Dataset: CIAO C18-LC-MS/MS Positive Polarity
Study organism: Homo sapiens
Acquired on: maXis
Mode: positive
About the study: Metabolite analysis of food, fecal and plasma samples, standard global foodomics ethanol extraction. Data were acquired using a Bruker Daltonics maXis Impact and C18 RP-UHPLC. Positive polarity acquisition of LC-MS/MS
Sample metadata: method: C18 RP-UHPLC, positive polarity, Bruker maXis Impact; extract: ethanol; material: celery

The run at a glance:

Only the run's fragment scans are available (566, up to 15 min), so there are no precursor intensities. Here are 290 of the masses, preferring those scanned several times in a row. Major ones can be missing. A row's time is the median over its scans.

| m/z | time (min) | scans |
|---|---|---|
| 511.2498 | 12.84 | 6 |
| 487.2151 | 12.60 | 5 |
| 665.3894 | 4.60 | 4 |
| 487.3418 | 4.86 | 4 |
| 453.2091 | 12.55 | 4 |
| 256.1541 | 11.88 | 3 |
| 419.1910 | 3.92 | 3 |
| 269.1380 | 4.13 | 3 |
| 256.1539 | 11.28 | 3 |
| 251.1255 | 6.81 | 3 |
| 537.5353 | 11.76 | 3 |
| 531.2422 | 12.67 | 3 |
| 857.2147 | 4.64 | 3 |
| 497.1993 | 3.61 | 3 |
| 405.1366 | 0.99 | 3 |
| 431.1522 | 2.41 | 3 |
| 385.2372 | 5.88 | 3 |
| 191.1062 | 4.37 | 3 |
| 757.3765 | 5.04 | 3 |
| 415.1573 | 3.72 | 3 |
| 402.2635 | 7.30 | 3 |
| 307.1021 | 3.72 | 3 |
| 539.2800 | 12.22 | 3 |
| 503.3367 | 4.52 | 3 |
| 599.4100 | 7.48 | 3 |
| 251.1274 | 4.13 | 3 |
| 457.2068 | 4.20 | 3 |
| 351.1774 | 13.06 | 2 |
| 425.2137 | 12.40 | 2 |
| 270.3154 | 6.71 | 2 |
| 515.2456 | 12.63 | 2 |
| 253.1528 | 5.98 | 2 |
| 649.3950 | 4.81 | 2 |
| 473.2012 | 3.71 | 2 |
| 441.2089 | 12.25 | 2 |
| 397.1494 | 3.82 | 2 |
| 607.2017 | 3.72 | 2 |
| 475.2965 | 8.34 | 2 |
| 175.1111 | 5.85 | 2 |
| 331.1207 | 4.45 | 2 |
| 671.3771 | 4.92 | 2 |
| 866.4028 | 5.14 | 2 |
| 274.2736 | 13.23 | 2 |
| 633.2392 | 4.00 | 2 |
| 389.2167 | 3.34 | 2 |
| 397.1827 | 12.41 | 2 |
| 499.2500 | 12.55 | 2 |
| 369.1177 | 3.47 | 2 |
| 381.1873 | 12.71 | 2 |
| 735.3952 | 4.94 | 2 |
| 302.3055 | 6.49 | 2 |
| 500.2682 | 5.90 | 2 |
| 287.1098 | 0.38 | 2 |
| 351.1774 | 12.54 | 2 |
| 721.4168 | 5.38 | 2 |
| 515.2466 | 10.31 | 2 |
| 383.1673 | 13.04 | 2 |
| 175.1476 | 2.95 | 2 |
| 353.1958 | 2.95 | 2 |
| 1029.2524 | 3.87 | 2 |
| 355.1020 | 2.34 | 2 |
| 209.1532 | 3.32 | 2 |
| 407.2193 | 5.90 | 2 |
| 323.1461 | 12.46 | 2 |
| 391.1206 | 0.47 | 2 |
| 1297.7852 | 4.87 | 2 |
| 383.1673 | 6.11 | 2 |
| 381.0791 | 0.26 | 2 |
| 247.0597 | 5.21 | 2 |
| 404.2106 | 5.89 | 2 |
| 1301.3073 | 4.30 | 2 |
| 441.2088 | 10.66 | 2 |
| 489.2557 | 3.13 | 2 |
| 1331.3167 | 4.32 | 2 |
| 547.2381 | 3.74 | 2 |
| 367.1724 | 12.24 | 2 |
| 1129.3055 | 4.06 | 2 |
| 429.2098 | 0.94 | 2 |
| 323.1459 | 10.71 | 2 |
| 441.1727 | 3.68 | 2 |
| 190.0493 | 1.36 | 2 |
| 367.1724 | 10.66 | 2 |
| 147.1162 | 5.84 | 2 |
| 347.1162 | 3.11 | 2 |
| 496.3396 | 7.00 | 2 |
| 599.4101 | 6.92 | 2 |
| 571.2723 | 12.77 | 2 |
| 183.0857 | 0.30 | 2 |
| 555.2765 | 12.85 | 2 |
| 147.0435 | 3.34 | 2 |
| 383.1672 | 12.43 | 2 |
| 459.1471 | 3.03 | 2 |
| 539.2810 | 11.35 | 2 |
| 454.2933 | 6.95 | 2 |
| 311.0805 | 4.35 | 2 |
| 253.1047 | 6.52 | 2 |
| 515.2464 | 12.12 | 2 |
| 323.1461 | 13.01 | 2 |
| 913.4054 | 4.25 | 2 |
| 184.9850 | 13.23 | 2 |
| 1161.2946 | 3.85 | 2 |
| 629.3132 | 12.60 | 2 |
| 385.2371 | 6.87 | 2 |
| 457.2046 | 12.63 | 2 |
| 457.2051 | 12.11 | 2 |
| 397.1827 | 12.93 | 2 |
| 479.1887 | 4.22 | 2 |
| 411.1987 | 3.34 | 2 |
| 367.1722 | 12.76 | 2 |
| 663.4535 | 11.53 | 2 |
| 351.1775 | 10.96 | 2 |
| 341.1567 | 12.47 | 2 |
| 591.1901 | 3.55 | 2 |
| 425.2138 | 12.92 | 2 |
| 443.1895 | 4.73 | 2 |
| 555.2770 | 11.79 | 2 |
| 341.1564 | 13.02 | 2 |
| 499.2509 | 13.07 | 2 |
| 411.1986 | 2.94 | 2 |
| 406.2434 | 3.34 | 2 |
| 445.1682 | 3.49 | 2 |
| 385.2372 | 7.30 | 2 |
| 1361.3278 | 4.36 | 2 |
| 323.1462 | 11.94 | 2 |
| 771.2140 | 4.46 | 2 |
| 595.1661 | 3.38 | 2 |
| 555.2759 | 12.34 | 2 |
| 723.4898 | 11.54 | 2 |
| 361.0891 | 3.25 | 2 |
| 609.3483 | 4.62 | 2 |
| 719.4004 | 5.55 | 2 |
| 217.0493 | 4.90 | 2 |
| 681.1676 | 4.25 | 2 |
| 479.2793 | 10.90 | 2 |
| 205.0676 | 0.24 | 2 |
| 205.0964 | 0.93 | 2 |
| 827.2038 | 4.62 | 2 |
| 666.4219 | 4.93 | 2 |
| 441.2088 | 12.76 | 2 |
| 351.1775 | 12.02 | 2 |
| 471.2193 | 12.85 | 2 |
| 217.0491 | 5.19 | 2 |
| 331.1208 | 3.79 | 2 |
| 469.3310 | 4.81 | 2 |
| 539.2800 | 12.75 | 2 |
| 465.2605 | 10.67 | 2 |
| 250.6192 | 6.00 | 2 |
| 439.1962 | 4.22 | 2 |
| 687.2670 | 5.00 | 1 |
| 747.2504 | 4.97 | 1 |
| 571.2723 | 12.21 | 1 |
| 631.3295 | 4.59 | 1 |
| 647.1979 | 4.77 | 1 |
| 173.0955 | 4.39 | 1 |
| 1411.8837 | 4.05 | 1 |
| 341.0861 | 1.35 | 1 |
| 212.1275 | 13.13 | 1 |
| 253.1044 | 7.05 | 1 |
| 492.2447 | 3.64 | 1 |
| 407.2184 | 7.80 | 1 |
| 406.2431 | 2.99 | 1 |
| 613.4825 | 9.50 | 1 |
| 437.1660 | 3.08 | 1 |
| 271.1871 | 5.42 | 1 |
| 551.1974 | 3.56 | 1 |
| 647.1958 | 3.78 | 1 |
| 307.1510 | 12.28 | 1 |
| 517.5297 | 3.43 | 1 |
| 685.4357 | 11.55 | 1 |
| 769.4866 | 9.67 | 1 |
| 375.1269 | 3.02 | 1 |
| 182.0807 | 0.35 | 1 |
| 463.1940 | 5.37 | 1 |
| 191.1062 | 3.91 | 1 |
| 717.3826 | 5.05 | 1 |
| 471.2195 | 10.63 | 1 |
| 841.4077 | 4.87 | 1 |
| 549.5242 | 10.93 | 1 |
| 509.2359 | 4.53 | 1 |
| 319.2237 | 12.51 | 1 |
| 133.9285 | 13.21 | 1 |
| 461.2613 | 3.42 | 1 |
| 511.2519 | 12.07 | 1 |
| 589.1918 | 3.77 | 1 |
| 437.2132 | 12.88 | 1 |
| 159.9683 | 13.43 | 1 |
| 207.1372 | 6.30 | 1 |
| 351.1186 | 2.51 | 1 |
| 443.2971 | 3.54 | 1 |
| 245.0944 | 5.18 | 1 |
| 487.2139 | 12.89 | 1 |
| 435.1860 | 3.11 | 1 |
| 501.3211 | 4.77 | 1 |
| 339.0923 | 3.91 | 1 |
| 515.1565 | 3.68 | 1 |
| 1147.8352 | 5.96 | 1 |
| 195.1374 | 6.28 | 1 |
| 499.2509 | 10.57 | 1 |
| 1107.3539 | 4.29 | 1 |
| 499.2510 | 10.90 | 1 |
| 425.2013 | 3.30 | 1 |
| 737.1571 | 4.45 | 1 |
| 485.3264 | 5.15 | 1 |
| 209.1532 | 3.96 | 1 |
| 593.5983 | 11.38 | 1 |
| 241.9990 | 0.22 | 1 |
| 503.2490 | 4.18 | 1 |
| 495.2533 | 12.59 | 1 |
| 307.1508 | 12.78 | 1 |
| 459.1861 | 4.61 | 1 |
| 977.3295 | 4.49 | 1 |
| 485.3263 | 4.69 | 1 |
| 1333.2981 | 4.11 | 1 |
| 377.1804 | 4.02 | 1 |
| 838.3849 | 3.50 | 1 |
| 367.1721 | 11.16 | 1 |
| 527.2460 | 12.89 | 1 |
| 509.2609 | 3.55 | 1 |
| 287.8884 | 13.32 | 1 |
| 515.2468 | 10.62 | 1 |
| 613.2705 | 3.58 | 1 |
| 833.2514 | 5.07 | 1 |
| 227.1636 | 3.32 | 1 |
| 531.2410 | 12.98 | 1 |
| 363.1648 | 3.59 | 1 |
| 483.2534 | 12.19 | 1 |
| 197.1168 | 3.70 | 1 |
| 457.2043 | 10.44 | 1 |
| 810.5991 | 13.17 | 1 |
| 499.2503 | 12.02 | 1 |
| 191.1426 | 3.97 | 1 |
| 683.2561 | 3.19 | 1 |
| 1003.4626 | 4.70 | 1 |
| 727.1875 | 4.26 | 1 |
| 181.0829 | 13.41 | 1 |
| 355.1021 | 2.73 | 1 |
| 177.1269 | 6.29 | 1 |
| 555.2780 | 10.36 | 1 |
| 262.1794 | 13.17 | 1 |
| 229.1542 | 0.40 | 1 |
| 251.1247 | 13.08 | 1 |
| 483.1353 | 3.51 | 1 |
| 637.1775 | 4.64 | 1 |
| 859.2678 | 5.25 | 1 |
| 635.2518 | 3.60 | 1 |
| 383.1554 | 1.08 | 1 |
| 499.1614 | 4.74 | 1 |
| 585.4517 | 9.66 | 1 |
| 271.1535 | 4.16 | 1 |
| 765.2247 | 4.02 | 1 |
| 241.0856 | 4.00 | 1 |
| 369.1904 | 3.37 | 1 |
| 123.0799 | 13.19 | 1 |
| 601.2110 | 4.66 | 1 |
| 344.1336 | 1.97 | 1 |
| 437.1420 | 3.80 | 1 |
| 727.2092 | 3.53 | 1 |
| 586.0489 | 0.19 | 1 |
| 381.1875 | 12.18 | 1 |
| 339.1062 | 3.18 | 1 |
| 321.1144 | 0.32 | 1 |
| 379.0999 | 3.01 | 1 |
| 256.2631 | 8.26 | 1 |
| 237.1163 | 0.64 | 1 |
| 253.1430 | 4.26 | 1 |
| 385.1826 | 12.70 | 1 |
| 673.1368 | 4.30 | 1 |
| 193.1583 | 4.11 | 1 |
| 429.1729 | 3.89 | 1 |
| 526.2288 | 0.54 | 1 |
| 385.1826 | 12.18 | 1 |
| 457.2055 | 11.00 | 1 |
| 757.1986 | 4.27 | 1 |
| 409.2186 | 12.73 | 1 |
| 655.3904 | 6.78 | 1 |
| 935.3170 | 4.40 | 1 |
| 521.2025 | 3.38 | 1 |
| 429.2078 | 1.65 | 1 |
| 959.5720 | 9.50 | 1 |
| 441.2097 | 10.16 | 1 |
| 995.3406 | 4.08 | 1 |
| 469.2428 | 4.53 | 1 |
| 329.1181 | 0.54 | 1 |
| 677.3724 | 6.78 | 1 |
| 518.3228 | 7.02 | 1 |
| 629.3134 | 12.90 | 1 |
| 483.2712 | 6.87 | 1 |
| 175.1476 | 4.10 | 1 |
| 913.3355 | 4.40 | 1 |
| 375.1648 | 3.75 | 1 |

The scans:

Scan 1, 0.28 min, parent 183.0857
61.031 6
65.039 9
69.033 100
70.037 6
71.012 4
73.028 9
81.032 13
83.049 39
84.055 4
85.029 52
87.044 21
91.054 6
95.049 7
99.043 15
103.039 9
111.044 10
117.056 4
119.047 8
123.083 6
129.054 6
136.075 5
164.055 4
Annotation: Formula C6H14O6, ion [M+H]+. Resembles Mannitol (C(O)(CO)C(O)C(O)C(O)CO) but not peak for peak; possibly an isomer. Compound class: Organic oxygen compounds / Organooxygen compounds.
Annotated peaks:
m/z 69.033 C4H5O+
m/z 73.028 C3H5O2+
m/z 83.049 C5H7O+
m/z 85.029 C4H5O2+
m/z 87.044 C4H7O2+
m/z 99.043 C5H7O2+
m/z 103.039 C4H7O3+
m/z 111.044 C6H7O2+
m/z 129.054 C6H9O3+

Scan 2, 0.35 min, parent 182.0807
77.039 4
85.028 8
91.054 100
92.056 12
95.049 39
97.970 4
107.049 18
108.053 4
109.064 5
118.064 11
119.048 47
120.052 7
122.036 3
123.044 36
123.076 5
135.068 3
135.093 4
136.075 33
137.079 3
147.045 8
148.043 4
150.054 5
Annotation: Level 3: C9H11NO3 | [M+H]+ | Tyrosine or isomer | NC(Cc1ccc(O)cc1)C(=O)O. Belongs to Organic acids and derivatives > Carboxylic acids and derivatives.
Annotated peaks:
m/z 77.039 C6H5+
m/z 91.054 C7H7+
m/z 95.049 C6H7O+
m/z 107.049 C7H7O+
m/z 109.064 C7H9O+
m/z 119.048 C8H7O+
m/z 123.044 C7H7O2+
m/z 136.075 C8H10NO+

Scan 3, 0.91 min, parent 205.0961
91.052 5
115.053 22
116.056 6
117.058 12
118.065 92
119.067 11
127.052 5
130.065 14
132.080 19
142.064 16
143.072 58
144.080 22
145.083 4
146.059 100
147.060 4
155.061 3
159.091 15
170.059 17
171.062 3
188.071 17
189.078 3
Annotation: Neutral formula C11H12N2O2 ([M+H]+); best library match Tryptophan, SMILES NC(Cc1c[nH]c2ccccc12)C(=O)O.
Annotated peaks:
m/z 115.053 C9H7+
m/z 118.065 C8H8N+ from *c1c[nH]c2ccccc12
m/z 130.065 C9H8N+ indolylmethyl (quinolinium)
m/z 132.080 C9H10N+ from *Cc1c[nH]c2ccccc12
m/z 142.064 C10H8N+
m/z 143.072 C10H9N+•
m/z 144.080 C10H10N+
m/z 146.059 C9H8NO+
m/z 159.091 C10H11N2+ tryptophan immonium
m/z 170.059 C11H8NO+
m/z 188.071 C11H10NO2+

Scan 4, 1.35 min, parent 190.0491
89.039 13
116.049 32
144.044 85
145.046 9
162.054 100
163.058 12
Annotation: Level 2: Kynurenic acid | C10H7NO3 | [M+H]+ | O=C(O)c1cc(O)c2ccccc2n1.
Annotated peaks:
m/z 89.039 C7H5+
m/z 116.049 C8H6N+
m/z 144.044 C9H6NO+
m/z 162.054 C9H8NO2+

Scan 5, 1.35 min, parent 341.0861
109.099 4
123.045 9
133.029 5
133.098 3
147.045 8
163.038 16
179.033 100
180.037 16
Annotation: [M+H]+ of C15H16O9; probably Esculin, O=c1ccc2cc(OC3OC(CO)C(O)C(O)C3O)c(O)cc2o1 or a near isomer. Confidence 0.76.
Annotated peaks:
m/z 133.029 C8H5O2+
m/z 163.038 C9H7O3+
m/z 179.033 C9H7O4+

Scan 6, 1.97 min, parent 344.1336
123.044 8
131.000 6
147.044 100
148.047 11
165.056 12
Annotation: Tentatively O=C(O)C=Cc1ccccc1OC1OC(CO)C(O)C(O)C1O or a related isomer (C15H18O8, [M+NH4]+). Confidence 0.52.
Annotated peaks:
m/z 123.044 C7H7O2+
m/z 147.044 C9H7O2+
m/z 165.056 C12H7N+•
Chance of each structure for C15H18O8 [M+NH4]+:
O=C(O)C=Cc1ccccc1OC1OC(CO)C(O)C(O)C1O 36%
Coumaroyl Hexoside, O=C(C=Cc1ccc(O)cc1)OC1OC(CO)C(O)C(O)C1O 6%
O=C(O)C=Cc1ccc(OC2OC(CO)C(O)C(O)C2O)cc1 6%
not listed 52%

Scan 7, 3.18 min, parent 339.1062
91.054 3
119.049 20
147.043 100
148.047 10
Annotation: Putatively 1,3,4-trihydroxy-5-[(E)-3-(4-hydroxyphenyl)prop-2-enoyl]oxycyclohexane-1-carboxylic acid (C16H18O8, [M+H]+): O=C(C=Cc1ccc(O)cc1)OC1CC(O)(C(=O)O)CC(O)C1O Could also be 4-P-Coumaroylquinic acid (O=C(C=Cc1ccc(O)cc1)OC1C(O)CC(O)(C(=O)O)CC1O).
Annotated peaks:
m/z 91.054 C7H7+
m/z 119.049 C8H7O+
m/z 147.043 C9H7O2+

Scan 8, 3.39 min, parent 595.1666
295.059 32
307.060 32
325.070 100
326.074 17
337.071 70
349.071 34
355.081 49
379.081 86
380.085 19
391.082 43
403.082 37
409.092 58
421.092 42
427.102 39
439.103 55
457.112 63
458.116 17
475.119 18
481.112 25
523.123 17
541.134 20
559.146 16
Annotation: Putatively Vicenin 2 (C27H30O15, [M+H]+): C1(O)C(O)C(CO)OC(c2c(O)c(C3OC(CO)C(O)C(O)C3O)c(O)c3c(=O)cc(-c4ccc(O)cc4)oc23)C1O The spectrum does not separate it from 5,7-dihydroxy-3-(4-hydroxyphenyl)-6,8-bis[3,4,5-trihydroxy-6-(hydroxymethyl)oxan-2-yl]chromen-4-one (O=c1c(-c2ccc(O)cc2)coc2c(C3OC(CO)C(O)C(O)C3O)c(O)c(C3OC(CO)C(O)C(O)C3O)c(O)c12).
Annotated peaks:
m/z 295.059 C17H11O5+
m/z 307.060 C18H11O5+
m/z 325.070 C18H13O6+
m/z 337.071 C19H13O6+
m/z 355.081 C19H15O7+
m/z 427.102 C22H19O9+
m/z 457.112 C23H21O10+
m/z 481.112 C25H21O10+
m/z 523.123 C27H23O11+
m/z 541.134 C27H25O12+

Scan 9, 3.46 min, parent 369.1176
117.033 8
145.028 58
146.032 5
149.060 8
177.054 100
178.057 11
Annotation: [M+H]+ of C17H20O9; best candidate, uncertain: 3-O-Feruloylquinic acid, COc1cc(C=CC(=O)OC2CC(O)(C(=O)O)CC(O)C2O)ccc1O. Confidence 0.68.
Annotated peaks:
m/z 117.033 C8H5O+
m/z 145.028 C9H5O2+
m/z 149.060 C9H9O2+
m/z 177.054 C10H9O3+
Chance of each structure for C17H20O9 [M+H]+:
3-O-Feruloylquinic acid, COc1cc(C=CC(=O)OC2CC(O)(C(=O)O)CC(O)C2O)ccc1O 68%
COc1ccc(C=CC(=O)OC2CC(O)(C(=O)O)CC(O)C2O)cc1O 8%
4-Feruloylquinic acid, COc1cc(C=CC(=O)OC2C(O)CC(O)(C(=O)O)CC2O)ccc1O 4%
not listed 20%

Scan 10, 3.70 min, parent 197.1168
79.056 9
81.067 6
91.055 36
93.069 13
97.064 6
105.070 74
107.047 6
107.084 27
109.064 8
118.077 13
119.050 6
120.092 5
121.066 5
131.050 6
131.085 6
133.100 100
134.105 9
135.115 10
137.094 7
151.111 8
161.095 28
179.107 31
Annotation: Formula C11H16O3, ion [M+H]+. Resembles Loliolide (CC1(C)CC(O)CC2(C)OC(=O)C=C12) but not peak for peak; possibly an isomer.
Annotated peaks:
m/z 91.055 C7H7+
m/z 93.069 C7H9+
m/z 105.070 C8H9+
m/z 107.084 C8H11+
m/z 109.064 C7H9O+
m/z 118.077 C9H10+•
m/z 131.050 C9H7O+
m/z 131.085 C10H11+
m/z 133.100 C10H13+
m/z 135.115 C10H15+
m/z 151.111 C10H15O+
m/z 161.095 C11H13O+
m/z 179.107 C11H15O2+

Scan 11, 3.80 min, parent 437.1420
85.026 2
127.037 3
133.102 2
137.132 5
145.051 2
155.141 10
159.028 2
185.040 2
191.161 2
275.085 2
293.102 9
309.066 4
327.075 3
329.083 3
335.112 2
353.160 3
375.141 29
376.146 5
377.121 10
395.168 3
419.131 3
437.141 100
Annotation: Tentatively CC(O)(CC(=O)O)CC(=O)OCC1OC(OCc2ccccc2)C(O)C(O)C1O or a related isomer (C19H26O10, [M+Na]+). Confidence 0.70.
Annotated peaks:
m/z 85.026 C2H6NaO2+
m/z 137.132 C10H17+
m/z 159.028 C6H7O5+
m/z 293.102 C15H17O6+
m/z 329.083 C12H18NaO9+
m/z 335.112 C17H19O7+
m/z 353.160 C18H25O7+
m/z 375.141 C18H24NaO7+
m/z 419.131 C19H24NaO9+
m/z 437.141 C19H26NaO10+ precursor

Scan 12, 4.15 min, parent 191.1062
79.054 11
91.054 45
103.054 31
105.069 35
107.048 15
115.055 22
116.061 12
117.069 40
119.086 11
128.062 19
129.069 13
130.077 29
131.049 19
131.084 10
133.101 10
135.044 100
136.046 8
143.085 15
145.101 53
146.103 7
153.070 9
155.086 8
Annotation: [M+H]+ of C12H14O2: Butylphthalide, CCCCC1OC(=O)c2ccccc21, or an isomer much like it. Confidence 0.90.
Annotated peaks:
m/z 79.054 C6H7+
m/z 91.054 C7H7+
m/z 103.054 C8H7+
m/z 105.069 C8H9+
m/z 107.048 C7H7O+
m/z 117.069 C9H9+
m/z 119.086 C9H11+
m/z 128.062 C10H8+•
m/z 129.069 C10H9+
m/z 130.077 C10H10+•
m/z 131.049 C9H7O+
m/z 133.101 C10H13+
m/z 135.044 C8H7O2+
m/z 143.085 C11H11+
m/z 145.101 C11H13+
m/z 155.086 C12H11+
Chance of each structure for C12H14O2 [M+H]+:
Butylphthalide, CCCCC1OC(=O)c2ccccc21 42%
not listed 58%

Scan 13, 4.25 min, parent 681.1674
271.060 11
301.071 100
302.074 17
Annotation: Tentatively Chrysoeriol 7-O-(6''-malonyl-apiosyl-glucoside), COc1cc(-c2cc(=O)c3c(O)cc(OC4OC(COC(=O)CC(=O)O)C(O)C(O)C4OC4OCC(O)(CO)C4O)cc3o2)ccc1O or a related isomer (C30H32O18, [M+H]+). Confidence 0.51.
Annotated peaks:
m/z 271.060 C15H11O5+
m/z 301.071 C16H13O6+

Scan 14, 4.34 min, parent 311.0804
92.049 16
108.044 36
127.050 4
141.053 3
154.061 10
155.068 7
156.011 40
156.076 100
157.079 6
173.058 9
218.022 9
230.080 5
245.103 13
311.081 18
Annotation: [M+H]+ of C12H14N4O4S, probably Sulfadimethoxine, COc1cc(NS(=O)(=O)c2ccc(N)cc2)nc(OC)n1. Confidence 0.79.
Annotated peaks:
m/z 92.049 C6H6N+ from *c1ccc(N)cc1
m/z 108.044 C6H6NO+
m/z 154.061 C6H8N3O2+ from *Nc1cc(OC)nc(OC)n1
m/z 156.011 C6H6NO2S+ from *S(=O)(=O)c1ccc(N)cc1
m/z 156.076 C6H10N3O2+ from *Nc1cc(OC)nc(OC)n1
m/z 218.022 C6H8N3O4S+ from *S(=O)(=O)Nc1cc(OC)nc(OC)n1
m/z 245.103 C12H13N4O2+
m/z 311.081 C12H15N4O4S+ precursor
Chance of each structure for C12H14N4O4S [M+H]+:
Sulfadimethoxine, COc1cc(NS(=O)(=O)c2ccc(N)cc2)nc(OC)n1 79%
sulphamoprine, COc1cc(OC)nc(NS(=O)(=O)c2ccc(N)cc2)n1 9%
Sulfadoxine, COc1ncnc(NS(=O)(=O)c2ccc(N)cc2)c1OC 5%
not listed 7%

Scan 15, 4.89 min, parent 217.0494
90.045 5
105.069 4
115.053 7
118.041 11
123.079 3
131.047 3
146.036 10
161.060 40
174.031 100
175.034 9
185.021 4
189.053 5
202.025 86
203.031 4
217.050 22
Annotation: [M+H]+ of C12H8O4; probably Bergapten, COc1c2ccoc2cc2oc(=O)ccc12 or a near isomer. Confidence 0.72. Class: Coumarins and derivatives.
Annotated peaks:
m/z 115.053 C9H7+
m/z 118.041 C8H6O+•
m/z 146.036 C9H6O2+•
m/z 161.060 C10H9O2+
m/z 174.031 C10H6O3+•
m/z 202.025 C11H6O4+•
m/z 217.050 C12H9O4+ precursor
Chance of each structure for C12H8O4 [M+H]+:
Bergapten, COc1c2ccoc2cc2oc(=O)ccc12 45%
methoxsalen, COc1c2occc2cc2ccc(=O)oc12 6%
4-methoxyfuro[2,3-f]chromen-7-one, COc1cc2oc(=O)ccc2c2occc12 6%
not listed 43%

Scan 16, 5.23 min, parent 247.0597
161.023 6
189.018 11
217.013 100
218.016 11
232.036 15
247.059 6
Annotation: [M+H]+ of Isopimpinellin (C13H10O5); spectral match. COc1c2ccoc2c(OC)c2oc(=O)ccc12. Class: Phenylpropanoids and polyketides / Coumarins and derivatives.
Annotated peaks:
m/z 161.023 C9H5O3+
m/z 232.036 C12H8O5+•
m/z 247.059 C13H11O5+ precursor

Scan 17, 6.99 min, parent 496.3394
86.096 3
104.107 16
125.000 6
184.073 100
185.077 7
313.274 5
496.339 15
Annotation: Level 3: LPC 16:0 | C24H50NO7P | [M+H]+.
Annotated peaks:
m/z 104.107 C5H14NO+
m/z 125.000 C2H6O4P+
m/z 184.073 C5H15NO4P+
m/z 313.274 C19H37O3+
m/z 496.339 C24H51NO7P+ precursor

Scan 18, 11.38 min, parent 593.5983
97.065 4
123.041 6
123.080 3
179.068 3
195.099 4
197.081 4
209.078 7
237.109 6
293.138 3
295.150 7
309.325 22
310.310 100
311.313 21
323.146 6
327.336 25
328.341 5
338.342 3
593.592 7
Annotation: Tentatively CCCCCCCCCCCCCCCCCC(=O)NCCNC(=O)CCCCCCCCCCCCCCCCC or a related isomer (C38H76N2O2, [M+H]+). Confidence 0.66.
Annotated peaks:
m/z 97.065 C6H9O+
m/z 309.325 C20H41N2+
m/z 310.310 C20H40NO+
m/z 327.336 C20H43N2O+
m/z 593.592 C38H77N2O2+ precursor

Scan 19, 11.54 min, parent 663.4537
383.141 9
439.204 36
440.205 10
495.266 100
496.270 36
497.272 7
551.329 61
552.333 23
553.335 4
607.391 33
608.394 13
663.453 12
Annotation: Putatively Tris(2,4-di-tert-butylphenyl)phosphate (C42H63O4P, [M+H]+): CC(C)(C)c1ccc(OP(=O)(Oc2ccc(C(C)(C)C)cc2C(C)(C)C)Oc2ccc(C(C)(C)C)cc2C(C)(C)C)c(C(C)(C)C)c1 No standard was run, so an isomer is possible.
Annotated peaks:
m/z 383.141 C22H24O4P+
m/z 439.204 C26H32O4P+
m/z 495.266 C30H40O4P+
m/z 551.329 C34H48O4P+
m/z 607.391 C38H56O4P+
m/z 663.453 C42H64O4P+ precursor

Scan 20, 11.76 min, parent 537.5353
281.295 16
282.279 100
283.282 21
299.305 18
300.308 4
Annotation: Tentatively N-[2-(hexadecanoylamino)ethyl]hexadecanamide, CCCCCCCCCCCCCCCC(=O)NCCNC(=O)CCCCCCCCCCCCCCC or a related isomer (C34H68N2O2, [M+H]+). Confidence 0.68. Class: Fatty Acyls.
Annotated peaks:
m/z 281.295 C18H37N2+
m/z 282.279 C18H36NO+
m/z 299.305 C18H39N2O+

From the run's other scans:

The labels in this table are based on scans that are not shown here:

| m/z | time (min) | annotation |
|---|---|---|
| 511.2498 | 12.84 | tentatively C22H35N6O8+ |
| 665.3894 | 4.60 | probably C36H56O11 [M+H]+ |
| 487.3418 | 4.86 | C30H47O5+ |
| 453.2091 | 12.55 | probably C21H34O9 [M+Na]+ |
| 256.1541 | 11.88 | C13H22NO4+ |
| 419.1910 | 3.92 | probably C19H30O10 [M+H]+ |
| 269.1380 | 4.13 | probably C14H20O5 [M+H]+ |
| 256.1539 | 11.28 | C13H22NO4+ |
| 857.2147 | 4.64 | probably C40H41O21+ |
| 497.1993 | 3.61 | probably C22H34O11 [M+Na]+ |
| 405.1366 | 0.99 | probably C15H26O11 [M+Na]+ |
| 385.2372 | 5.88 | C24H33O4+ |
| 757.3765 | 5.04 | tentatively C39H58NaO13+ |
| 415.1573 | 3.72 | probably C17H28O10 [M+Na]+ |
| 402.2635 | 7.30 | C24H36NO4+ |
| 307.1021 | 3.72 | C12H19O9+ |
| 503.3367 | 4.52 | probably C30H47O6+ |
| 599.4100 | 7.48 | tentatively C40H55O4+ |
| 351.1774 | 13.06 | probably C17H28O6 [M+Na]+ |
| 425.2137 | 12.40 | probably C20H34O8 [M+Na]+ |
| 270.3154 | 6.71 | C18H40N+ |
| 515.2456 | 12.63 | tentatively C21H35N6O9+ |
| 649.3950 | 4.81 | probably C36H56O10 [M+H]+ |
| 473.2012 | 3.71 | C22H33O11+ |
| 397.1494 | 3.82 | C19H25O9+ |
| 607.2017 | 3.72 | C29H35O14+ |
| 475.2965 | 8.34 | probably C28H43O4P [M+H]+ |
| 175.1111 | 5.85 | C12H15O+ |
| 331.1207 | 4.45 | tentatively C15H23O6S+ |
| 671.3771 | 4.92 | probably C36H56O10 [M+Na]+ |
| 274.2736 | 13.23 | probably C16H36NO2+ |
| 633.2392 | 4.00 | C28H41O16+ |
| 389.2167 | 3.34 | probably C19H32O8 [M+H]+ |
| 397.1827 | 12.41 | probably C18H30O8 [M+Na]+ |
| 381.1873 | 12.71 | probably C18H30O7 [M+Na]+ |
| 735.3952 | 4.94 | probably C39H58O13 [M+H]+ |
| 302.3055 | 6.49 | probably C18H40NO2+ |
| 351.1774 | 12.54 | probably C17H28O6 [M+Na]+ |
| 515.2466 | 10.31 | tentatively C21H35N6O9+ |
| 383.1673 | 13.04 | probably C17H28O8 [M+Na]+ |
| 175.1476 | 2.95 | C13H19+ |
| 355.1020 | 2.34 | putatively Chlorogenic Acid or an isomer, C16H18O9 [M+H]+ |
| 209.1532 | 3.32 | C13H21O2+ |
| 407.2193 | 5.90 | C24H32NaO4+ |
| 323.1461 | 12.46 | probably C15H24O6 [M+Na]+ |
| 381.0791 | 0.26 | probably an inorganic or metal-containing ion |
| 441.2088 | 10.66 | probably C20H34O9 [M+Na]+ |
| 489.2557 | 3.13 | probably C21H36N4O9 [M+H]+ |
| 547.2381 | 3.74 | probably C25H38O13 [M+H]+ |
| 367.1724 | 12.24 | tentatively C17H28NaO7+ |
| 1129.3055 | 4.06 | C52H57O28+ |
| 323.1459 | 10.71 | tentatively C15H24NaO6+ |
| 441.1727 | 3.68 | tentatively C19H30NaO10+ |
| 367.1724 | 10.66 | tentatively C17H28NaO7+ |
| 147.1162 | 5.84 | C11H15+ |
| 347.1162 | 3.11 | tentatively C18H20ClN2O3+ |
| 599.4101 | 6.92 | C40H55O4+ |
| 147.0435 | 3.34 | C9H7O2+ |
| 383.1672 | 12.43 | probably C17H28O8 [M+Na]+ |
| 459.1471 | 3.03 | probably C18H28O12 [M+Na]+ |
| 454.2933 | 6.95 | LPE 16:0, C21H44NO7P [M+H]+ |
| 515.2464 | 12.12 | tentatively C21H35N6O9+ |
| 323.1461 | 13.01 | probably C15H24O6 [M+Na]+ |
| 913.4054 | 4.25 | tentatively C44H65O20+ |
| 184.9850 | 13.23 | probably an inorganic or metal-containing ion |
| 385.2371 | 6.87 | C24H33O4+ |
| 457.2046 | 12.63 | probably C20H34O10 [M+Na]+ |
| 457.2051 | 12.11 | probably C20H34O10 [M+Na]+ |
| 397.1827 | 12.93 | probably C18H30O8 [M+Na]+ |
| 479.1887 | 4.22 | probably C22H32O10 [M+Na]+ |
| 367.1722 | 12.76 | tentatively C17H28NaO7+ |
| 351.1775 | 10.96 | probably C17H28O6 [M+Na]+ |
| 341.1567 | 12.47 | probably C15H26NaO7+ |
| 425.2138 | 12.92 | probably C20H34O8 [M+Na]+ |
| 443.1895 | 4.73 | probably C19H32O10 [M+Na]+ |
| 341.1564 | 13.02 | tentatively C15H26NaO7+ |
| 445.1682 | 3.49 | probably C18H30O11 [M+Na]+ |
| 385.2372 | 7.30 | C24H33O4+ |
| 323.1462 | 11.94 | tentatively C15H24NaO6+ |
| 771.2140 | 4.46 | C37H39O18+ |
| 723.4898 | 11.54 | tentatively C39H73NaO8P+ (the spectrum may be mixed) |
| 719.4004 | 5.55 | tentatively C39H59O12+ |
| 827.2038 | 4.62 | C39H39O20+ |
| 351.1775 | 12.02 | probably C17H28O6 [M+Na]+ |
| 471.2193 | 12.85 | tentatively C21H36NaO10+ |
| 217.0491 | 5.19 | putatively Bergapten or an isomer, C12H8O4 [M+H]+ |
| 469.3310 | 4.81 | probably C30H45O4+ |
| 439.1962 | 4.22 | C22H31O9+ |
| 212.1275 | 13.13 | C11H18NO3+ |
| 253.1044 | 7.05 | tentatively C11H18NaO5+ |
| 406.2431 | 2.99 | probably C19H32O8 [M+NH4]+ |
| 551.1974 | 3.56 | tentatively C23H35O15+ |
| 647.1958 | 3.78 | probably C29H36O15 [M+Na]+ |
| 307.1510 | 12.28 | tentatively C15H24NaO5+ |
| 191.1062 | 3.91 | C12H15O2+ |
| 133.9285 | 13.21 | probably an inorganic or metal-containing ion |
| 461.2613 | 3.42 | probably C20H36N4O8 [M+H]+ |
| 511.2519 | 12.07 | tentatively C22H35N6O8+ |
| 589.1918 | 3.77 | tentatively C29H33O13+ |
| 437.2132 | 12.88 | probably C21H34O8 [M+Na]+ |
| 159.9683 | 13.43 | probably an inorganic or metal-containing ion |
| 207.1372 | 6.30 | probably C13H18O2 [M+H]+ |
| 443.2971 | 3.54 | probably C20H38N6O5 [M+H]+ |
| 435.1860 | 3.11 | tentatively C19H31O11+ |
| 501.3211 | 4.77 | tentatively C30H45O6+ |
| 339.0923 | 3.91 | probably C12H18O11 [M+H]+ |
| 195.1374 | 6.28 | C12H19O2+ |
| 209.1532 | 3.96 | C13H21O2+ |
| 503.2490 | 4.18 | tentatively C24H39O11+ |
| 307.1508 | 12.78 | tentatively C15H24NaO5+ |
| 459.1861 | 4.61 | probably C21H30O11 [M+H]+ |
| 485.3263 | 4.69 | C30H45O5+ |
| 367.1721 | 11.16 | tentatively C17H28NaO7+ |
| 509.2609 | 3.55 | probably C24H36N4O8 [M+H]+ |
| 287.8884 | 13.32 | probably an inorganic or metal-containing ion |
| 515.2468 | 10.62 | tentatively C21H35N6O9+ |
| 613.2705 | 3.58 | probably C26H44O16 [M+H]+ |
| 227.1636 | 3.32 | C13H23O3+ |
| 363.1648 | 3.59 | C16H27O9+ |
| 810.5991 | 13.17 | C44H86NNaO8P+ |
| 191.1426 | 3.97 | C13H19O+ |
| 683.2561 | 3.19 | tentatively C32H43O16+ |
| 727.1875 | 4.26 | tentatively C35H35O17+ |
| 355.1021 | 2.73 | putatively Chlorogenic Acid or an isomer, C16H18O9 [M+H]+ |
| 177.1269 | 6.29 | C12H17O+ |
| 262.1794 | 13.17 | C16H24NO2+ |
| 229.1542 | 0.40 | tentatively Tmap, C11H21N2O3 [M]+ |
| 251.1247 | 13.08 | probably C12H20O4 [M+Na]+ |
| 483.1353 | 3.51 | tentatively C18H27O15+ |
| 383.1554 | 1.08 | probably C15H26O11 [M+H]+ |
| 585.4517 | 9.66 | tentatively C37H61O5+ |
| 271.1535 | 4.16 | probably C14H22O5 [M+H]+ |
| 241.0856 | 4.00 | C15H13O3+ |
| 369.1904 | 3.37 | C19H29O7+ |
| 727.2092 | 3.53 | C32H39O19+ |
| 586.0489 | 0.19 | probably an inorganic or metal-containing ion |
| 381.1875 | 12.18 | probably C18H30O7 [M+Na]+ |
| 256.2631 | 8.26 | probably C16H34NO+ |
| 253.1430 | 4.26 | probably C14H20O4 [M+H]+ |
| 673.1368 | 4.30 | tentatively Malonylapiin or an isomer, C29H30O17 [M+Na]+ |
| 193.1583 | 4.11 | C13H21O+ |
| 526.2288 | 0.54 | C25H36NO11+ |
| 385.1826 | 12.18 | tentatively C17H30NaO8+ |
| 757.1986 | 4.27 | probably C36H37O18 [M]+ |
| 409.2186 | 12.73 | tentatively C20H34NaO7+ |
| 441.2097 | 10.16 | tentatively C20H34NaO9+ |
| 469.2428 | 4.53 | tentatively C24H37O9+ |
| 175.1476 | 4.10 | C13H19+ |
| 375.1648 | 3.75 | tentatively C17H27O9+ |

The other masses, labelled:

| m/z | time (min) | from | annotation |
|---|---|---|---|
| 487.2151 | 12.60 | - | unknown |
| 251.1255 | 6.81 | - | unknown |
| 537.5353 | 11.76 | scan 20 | tentatively N-[2-(hexadecanoylamino)ethyl]hexadecanamide or an isomer, C34H68N2O2 [M+H]+, usually a lab contaminant |
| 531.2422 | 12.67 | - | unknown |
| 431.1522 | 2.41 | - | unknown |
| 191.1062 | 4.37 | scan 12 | Butylphthalide or an isomer, C12H14O2 [M+H]+ |
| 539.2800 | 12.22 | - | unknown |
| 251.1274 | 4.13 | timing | probably [M+H-H2O]+ of the molecule that gives 269.1380 (C14H20O5) |
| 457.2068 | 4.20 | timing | probably [M+H]+ of the molecule that gives 479.1887 (C22H32O10) |
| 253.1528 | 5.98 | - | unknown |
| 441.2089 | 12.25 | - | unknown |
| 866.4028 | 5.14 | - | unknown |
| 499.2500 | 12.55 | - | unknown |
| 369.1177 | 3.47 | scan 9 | tentatively 3-O-Feruloylquinic acid, C17H20O9 [M+H]+ |
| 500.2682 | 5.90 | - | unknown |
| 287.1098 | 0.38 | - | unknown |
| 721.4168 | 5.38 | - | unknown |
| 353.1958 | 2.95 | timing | probably [M+H-2H2O]+ of the molecule that gives 406.2431 (C19H32O8) |
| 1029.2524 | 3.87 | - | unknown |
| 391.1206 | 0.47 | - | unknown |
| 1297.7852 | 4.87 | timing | probably [2M+H]+ of the molecule that gives 649.3950 (C36H56O10) |
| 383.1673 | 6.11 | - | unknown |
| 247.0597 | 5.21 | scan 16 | putatively Isopimpinellin, C13H10O5 [M+H]+ |
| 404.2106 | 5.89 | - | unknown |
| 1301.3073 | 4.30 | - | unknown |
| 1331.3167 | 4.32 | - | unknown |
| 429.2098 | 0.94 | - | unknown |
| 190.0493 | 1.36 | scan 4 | putatively Kynurenic acid, C10H7NO3 [M+H]+ |
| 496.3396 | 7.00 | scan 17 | LPC 16:0, C24H50NO7P [M+H]+ |
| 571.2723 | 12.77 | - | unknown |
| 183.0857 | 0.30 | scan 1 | tentatively Mannitol or an isomer, C6H14O6 [M+H]+ |
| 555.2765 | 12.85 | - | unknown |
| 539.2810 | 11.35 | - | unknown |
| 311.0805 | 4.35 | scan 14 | likely Sulfadimethoxine, C12H14N4O4S [M+H]+, often an added standard |
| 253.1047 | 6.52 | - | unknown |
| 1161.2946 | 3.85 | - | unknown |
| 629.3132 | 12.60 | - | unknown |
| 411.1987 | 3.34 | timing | probably [M+Na]+ of the molecule that gives 389.2167 (C19H32O8) |
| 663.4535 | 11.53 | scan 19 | putatively Tris(2,4-di-tert-butylphenyl)phosphate, C42H63O4P [M+H]+, usually a lab contaminant |
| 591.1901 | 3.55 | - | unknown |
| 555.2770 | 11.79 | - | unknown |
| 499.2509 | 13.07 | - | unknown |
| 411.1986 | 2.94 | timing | probably [M+Na]+ of the molecule that gives 406.2431 (C19H32O8) |
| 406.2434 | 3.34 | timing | probably [M+NH4]+ of the molecule that gives 389.2167 (C19H32O8) |
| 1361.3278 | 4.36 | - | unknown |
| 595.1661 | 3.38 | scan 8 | putatively Vicenin 2 or an isomer, C27H30O15 [M+H]+ |
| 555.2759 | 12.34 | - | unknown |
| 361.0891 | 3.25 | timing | probably [M+Na]+ of the molecule that gives 339.1062 (C16H18O8) |
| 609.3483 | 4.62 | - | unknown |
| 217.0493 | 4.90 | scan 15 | likely Bergapten or an isomer, C12H8O4 [M+H]+ |
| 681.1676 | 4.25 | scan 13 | tentatively Chrysoeriol 7-O-(6''-malonyl-apiosyl-glucoside) or an isomer, C30H32O18 [M+H]+ |
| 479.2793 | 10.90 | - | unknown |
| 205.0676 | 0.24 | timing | probably [M+Na]+ of the molecule that gives 183.0857 (tentatively Mannitol or an isomer) |
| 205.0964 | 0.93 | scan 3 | putatively Tryptophan, C11H12N2O2 [M+H]+ |
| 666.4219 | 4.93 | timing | probably [M+NH4]+ of the molecule that gives 671.3771 (C36H56O10) |
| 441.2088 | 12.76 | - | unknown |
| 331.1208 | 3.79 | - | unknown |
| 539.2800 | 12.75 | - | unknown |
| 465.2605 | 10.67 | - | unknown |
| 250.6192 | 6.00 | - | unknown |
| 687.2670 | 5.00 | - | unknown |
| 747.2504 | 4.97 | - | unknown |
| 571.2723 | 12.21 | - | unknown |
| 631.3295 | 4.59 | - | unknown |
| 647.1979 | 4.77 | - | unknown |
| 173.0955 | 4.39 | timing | probably [M+H-H2O]+ of the molecule that gives 191.1062 (Butylphthalide or an isomer) |
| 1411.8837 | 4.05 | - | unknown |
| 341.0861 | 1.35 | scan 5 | likely Esculin or an isomer, C15H16O9 [M+H]+ |
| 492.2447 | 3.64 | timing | probably [M+NH4]+ of the molecule that gives 497.1993 (C22H34O11) |
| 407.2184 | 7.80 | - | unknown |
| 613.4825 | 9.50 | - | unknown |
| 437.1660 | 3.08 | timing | probably [M+H]+ of the molecule that gives 459.1471 (C18H28O12) |
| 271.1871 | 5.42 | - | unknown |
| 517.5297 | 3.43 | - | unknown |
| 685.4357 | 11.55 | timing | probably [M+Na]+ of the molecule that gives 663.4535 (putatively Tris(2,4-di-tert-butylphenyl)phosphate), usually a lab contaminant |
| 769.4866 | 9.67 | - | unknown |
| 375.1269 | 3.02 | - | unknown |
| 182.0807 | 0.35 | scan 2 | tentatively Tyrosine or an isomer, C9H11NO3 [M+H]+ |
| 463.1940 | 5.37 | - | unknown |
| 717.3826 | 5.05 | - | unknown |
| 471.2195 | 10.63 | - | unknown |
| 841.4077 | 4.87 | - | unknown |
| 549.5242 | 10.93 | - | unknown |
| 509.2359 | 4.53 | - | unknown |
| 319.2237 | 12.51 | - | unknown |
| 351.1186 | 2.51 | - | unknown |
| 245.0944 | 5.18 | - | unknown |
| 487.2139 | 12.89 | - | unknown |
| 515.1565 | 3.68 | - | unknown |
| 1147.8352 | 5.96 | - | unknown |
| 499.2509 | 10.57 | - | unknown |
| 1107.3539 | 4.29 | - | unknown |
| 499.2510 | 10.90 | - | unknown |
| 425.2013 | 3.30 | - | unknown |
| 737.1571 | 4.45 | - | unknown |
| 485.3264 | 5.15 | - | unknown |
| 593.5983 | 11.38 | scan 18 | tentatively CCCCCCCCCCCCCCCCCC(=O)NCCNC(=O)CCCCCCCCCCCCCCCCC or an isomer, C38H76N2O2 [M+H]+, usually a lab contaminant |
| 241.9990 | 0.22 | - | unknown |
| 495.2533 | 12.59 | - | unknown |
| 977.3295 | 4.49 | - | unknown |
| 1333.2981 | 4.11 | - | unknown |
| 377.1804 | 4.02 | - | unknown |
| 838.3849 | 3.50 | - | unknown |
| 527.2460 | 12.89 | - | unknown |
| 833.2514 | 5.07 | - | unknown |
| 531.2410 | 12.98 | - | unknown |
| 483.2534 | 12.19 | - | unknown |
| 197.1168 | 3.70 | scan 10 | tentatively Loliolide or an isomer, C11H16O3 [M+H]+ |
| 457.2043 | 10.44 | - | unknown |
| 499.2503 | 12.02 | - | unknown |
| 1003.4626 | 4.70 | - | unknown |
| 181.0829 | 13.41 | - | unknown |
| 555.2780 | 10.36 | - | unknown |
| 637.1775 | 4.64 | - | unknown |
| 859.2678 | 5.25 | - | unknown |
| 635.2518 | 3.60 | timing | probably [M+Na]+ of the molecule that gives 613.2705 (C26H44O16) |
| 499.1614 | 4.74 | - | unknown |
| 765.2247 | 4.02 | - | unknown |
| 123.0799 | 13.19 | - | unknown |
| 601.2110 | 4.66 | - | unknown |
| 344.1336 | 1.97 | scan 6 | tentatively O=C(O)C=Cc1ccccc1OC1OC(CO)C(O)C(O)C1O or an isomer, C15H18O8 [M+NH4]+ |
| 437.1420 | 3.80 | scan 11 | tentatively CC(O)(CC(=O)O)CC(=O)OCC1OC(OCc2ccccc2)C(O)C(O)C1O or an isomer, C19H26O10 [M+Na]+ |
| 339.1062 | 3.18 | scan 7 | putatively 1,3,4-trihydroxy-5-[(E)-3-(4-hydroxyphenyl)prop-2-enoyl]oxycyclohexane-1-carboxylic acid or an isomer, C16H18O8 [M+H]+ |
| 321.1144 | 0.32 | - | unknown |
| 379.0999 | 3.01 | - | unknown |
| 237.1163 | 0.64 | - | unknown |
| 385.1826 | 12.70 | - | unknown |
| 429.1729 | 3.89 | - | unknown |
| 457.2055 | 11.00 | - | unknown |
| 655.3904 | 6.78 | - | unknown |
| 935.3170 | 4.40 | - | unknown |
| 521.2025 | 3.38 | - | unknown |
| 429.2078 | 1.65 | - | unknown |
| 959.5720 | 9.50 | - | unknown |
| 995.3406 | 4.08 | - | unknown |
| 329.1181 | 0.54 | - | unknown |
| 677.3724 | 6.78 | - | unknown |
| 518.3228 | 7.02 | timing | probably [M+Na]+ of the molecule that gives 496.3396 (LPC 16:0) |
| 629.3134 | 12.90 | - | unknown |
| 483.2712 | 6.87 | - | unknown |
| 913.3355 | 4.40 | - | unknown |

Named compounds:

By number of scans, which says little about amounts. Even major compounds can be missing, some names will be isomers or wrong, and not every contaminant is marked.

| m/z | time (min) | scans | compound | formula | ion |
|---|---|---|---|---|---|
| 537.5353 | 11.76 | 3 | tentatively N-[2-(hexadecanoylamino)ethyl]hexadecanamide or an isomer, usually a lab contaminant | C34H68N2O2 | [M+H]+ |
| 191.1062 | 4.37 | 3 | Butylphthalide or an isomer | C12H14O2 | [M+H]+ |
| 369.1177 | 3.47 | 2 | tentatively 3-O-Feruloylquinic acid | C17H20O9 | [M+H]+ |
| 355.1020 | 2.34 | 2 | putatively Chlorogenic Acid or an isomer | C16H18O9 | [M+H]+ |
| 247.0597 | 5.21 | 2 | putatively Isopimpinellin | C13H10O5 | [M+H]+ |
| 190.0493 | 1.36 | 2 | putatively Kynurenic acid | C10H7NO3 | [M+H]+ |
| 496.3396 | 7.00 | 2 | LPC 16:0 | C24H50NO7P | [M+H]+ |
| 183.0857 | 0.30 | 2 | tentatively Mannitol or an isomer | C6H14O6 | [M+H]+ |
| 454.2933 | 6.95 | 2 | LPE 16:0 | C21H44NO7P | [M+H]+ |
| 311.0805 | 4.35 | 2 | likely Sulfadimethoxine, often an added standard | C12H14N4O4S | [M+H]+ |
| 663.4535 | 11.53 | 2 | putatively Tris(2,4-di-tert-butylphenyl)phosphate, usually a lab contaminant | C42H63O4P | [M+H]+ |
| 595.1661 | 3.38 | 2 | putatively Vicenin 2 or an isomer | C27H30O15 | [M+H]+ |
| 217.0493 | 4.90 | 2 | likely Bergapten or an isomer | C12H8O4 | [M+H]+ |
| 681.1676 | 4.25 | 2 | tentatively Chrysoeriol 7-O-(6''-malonyl-apiosyl-glucoside) or an isomer | C30H32O18 | [M+H]+ |
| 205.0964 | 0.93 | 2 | putatively Tryptophan | C11H12N2O2 | [M+H]+ |
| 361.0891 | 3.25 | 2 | putatively 1,3,4-trihydroxy-5-[(E)-3-(4-hydroxyphenyl)prop-2-enoyl]oxycyclohexane-1-carboxylic acid or an isomer | C16H18O8 | probably [M+Na]+ |
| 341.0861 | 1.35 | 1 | likely Esculin or an isomer | C15H16O9 | [M+H]+ |
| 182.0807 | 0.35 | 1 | tentatively Tyrosine or an isomer | C9H11NO3 | [M+H]+ |
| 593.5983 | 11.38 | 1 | tentatively CCCCCCCCCCCCCCCCCC(=O)NCCNC(=O)CCCCCCCCCCCCCCCCC or an isomer, usually a lab contaminant | C38H76N2O2 | [M+H]+ |
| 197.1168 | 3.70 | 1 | tentatively Loliolide or an isomer | C11H16O3 | [M+H]+ |
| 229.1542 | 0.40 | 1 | tentatively Tmap | C11H21N2O3 | [M]+ |
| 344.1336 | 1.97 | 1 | tentatively O=C(O)C=Cc1ccccc1OC1OC(CO)C(O)C(O)C1O or an isomer | C15H18O8 | [M+NH4]+ |
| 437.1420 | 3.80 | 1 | tentatively CC(O)(CC(=O)O)CC(=O)OCC1OC(OCc2ccccc2)C(O)C(O)C1O or an isomer | C19H26O10 | [M+Na]+ |
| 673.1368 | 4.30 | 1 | tentatively Malonylapiin or an isomer | C29H30O17 | [M+Na]+ |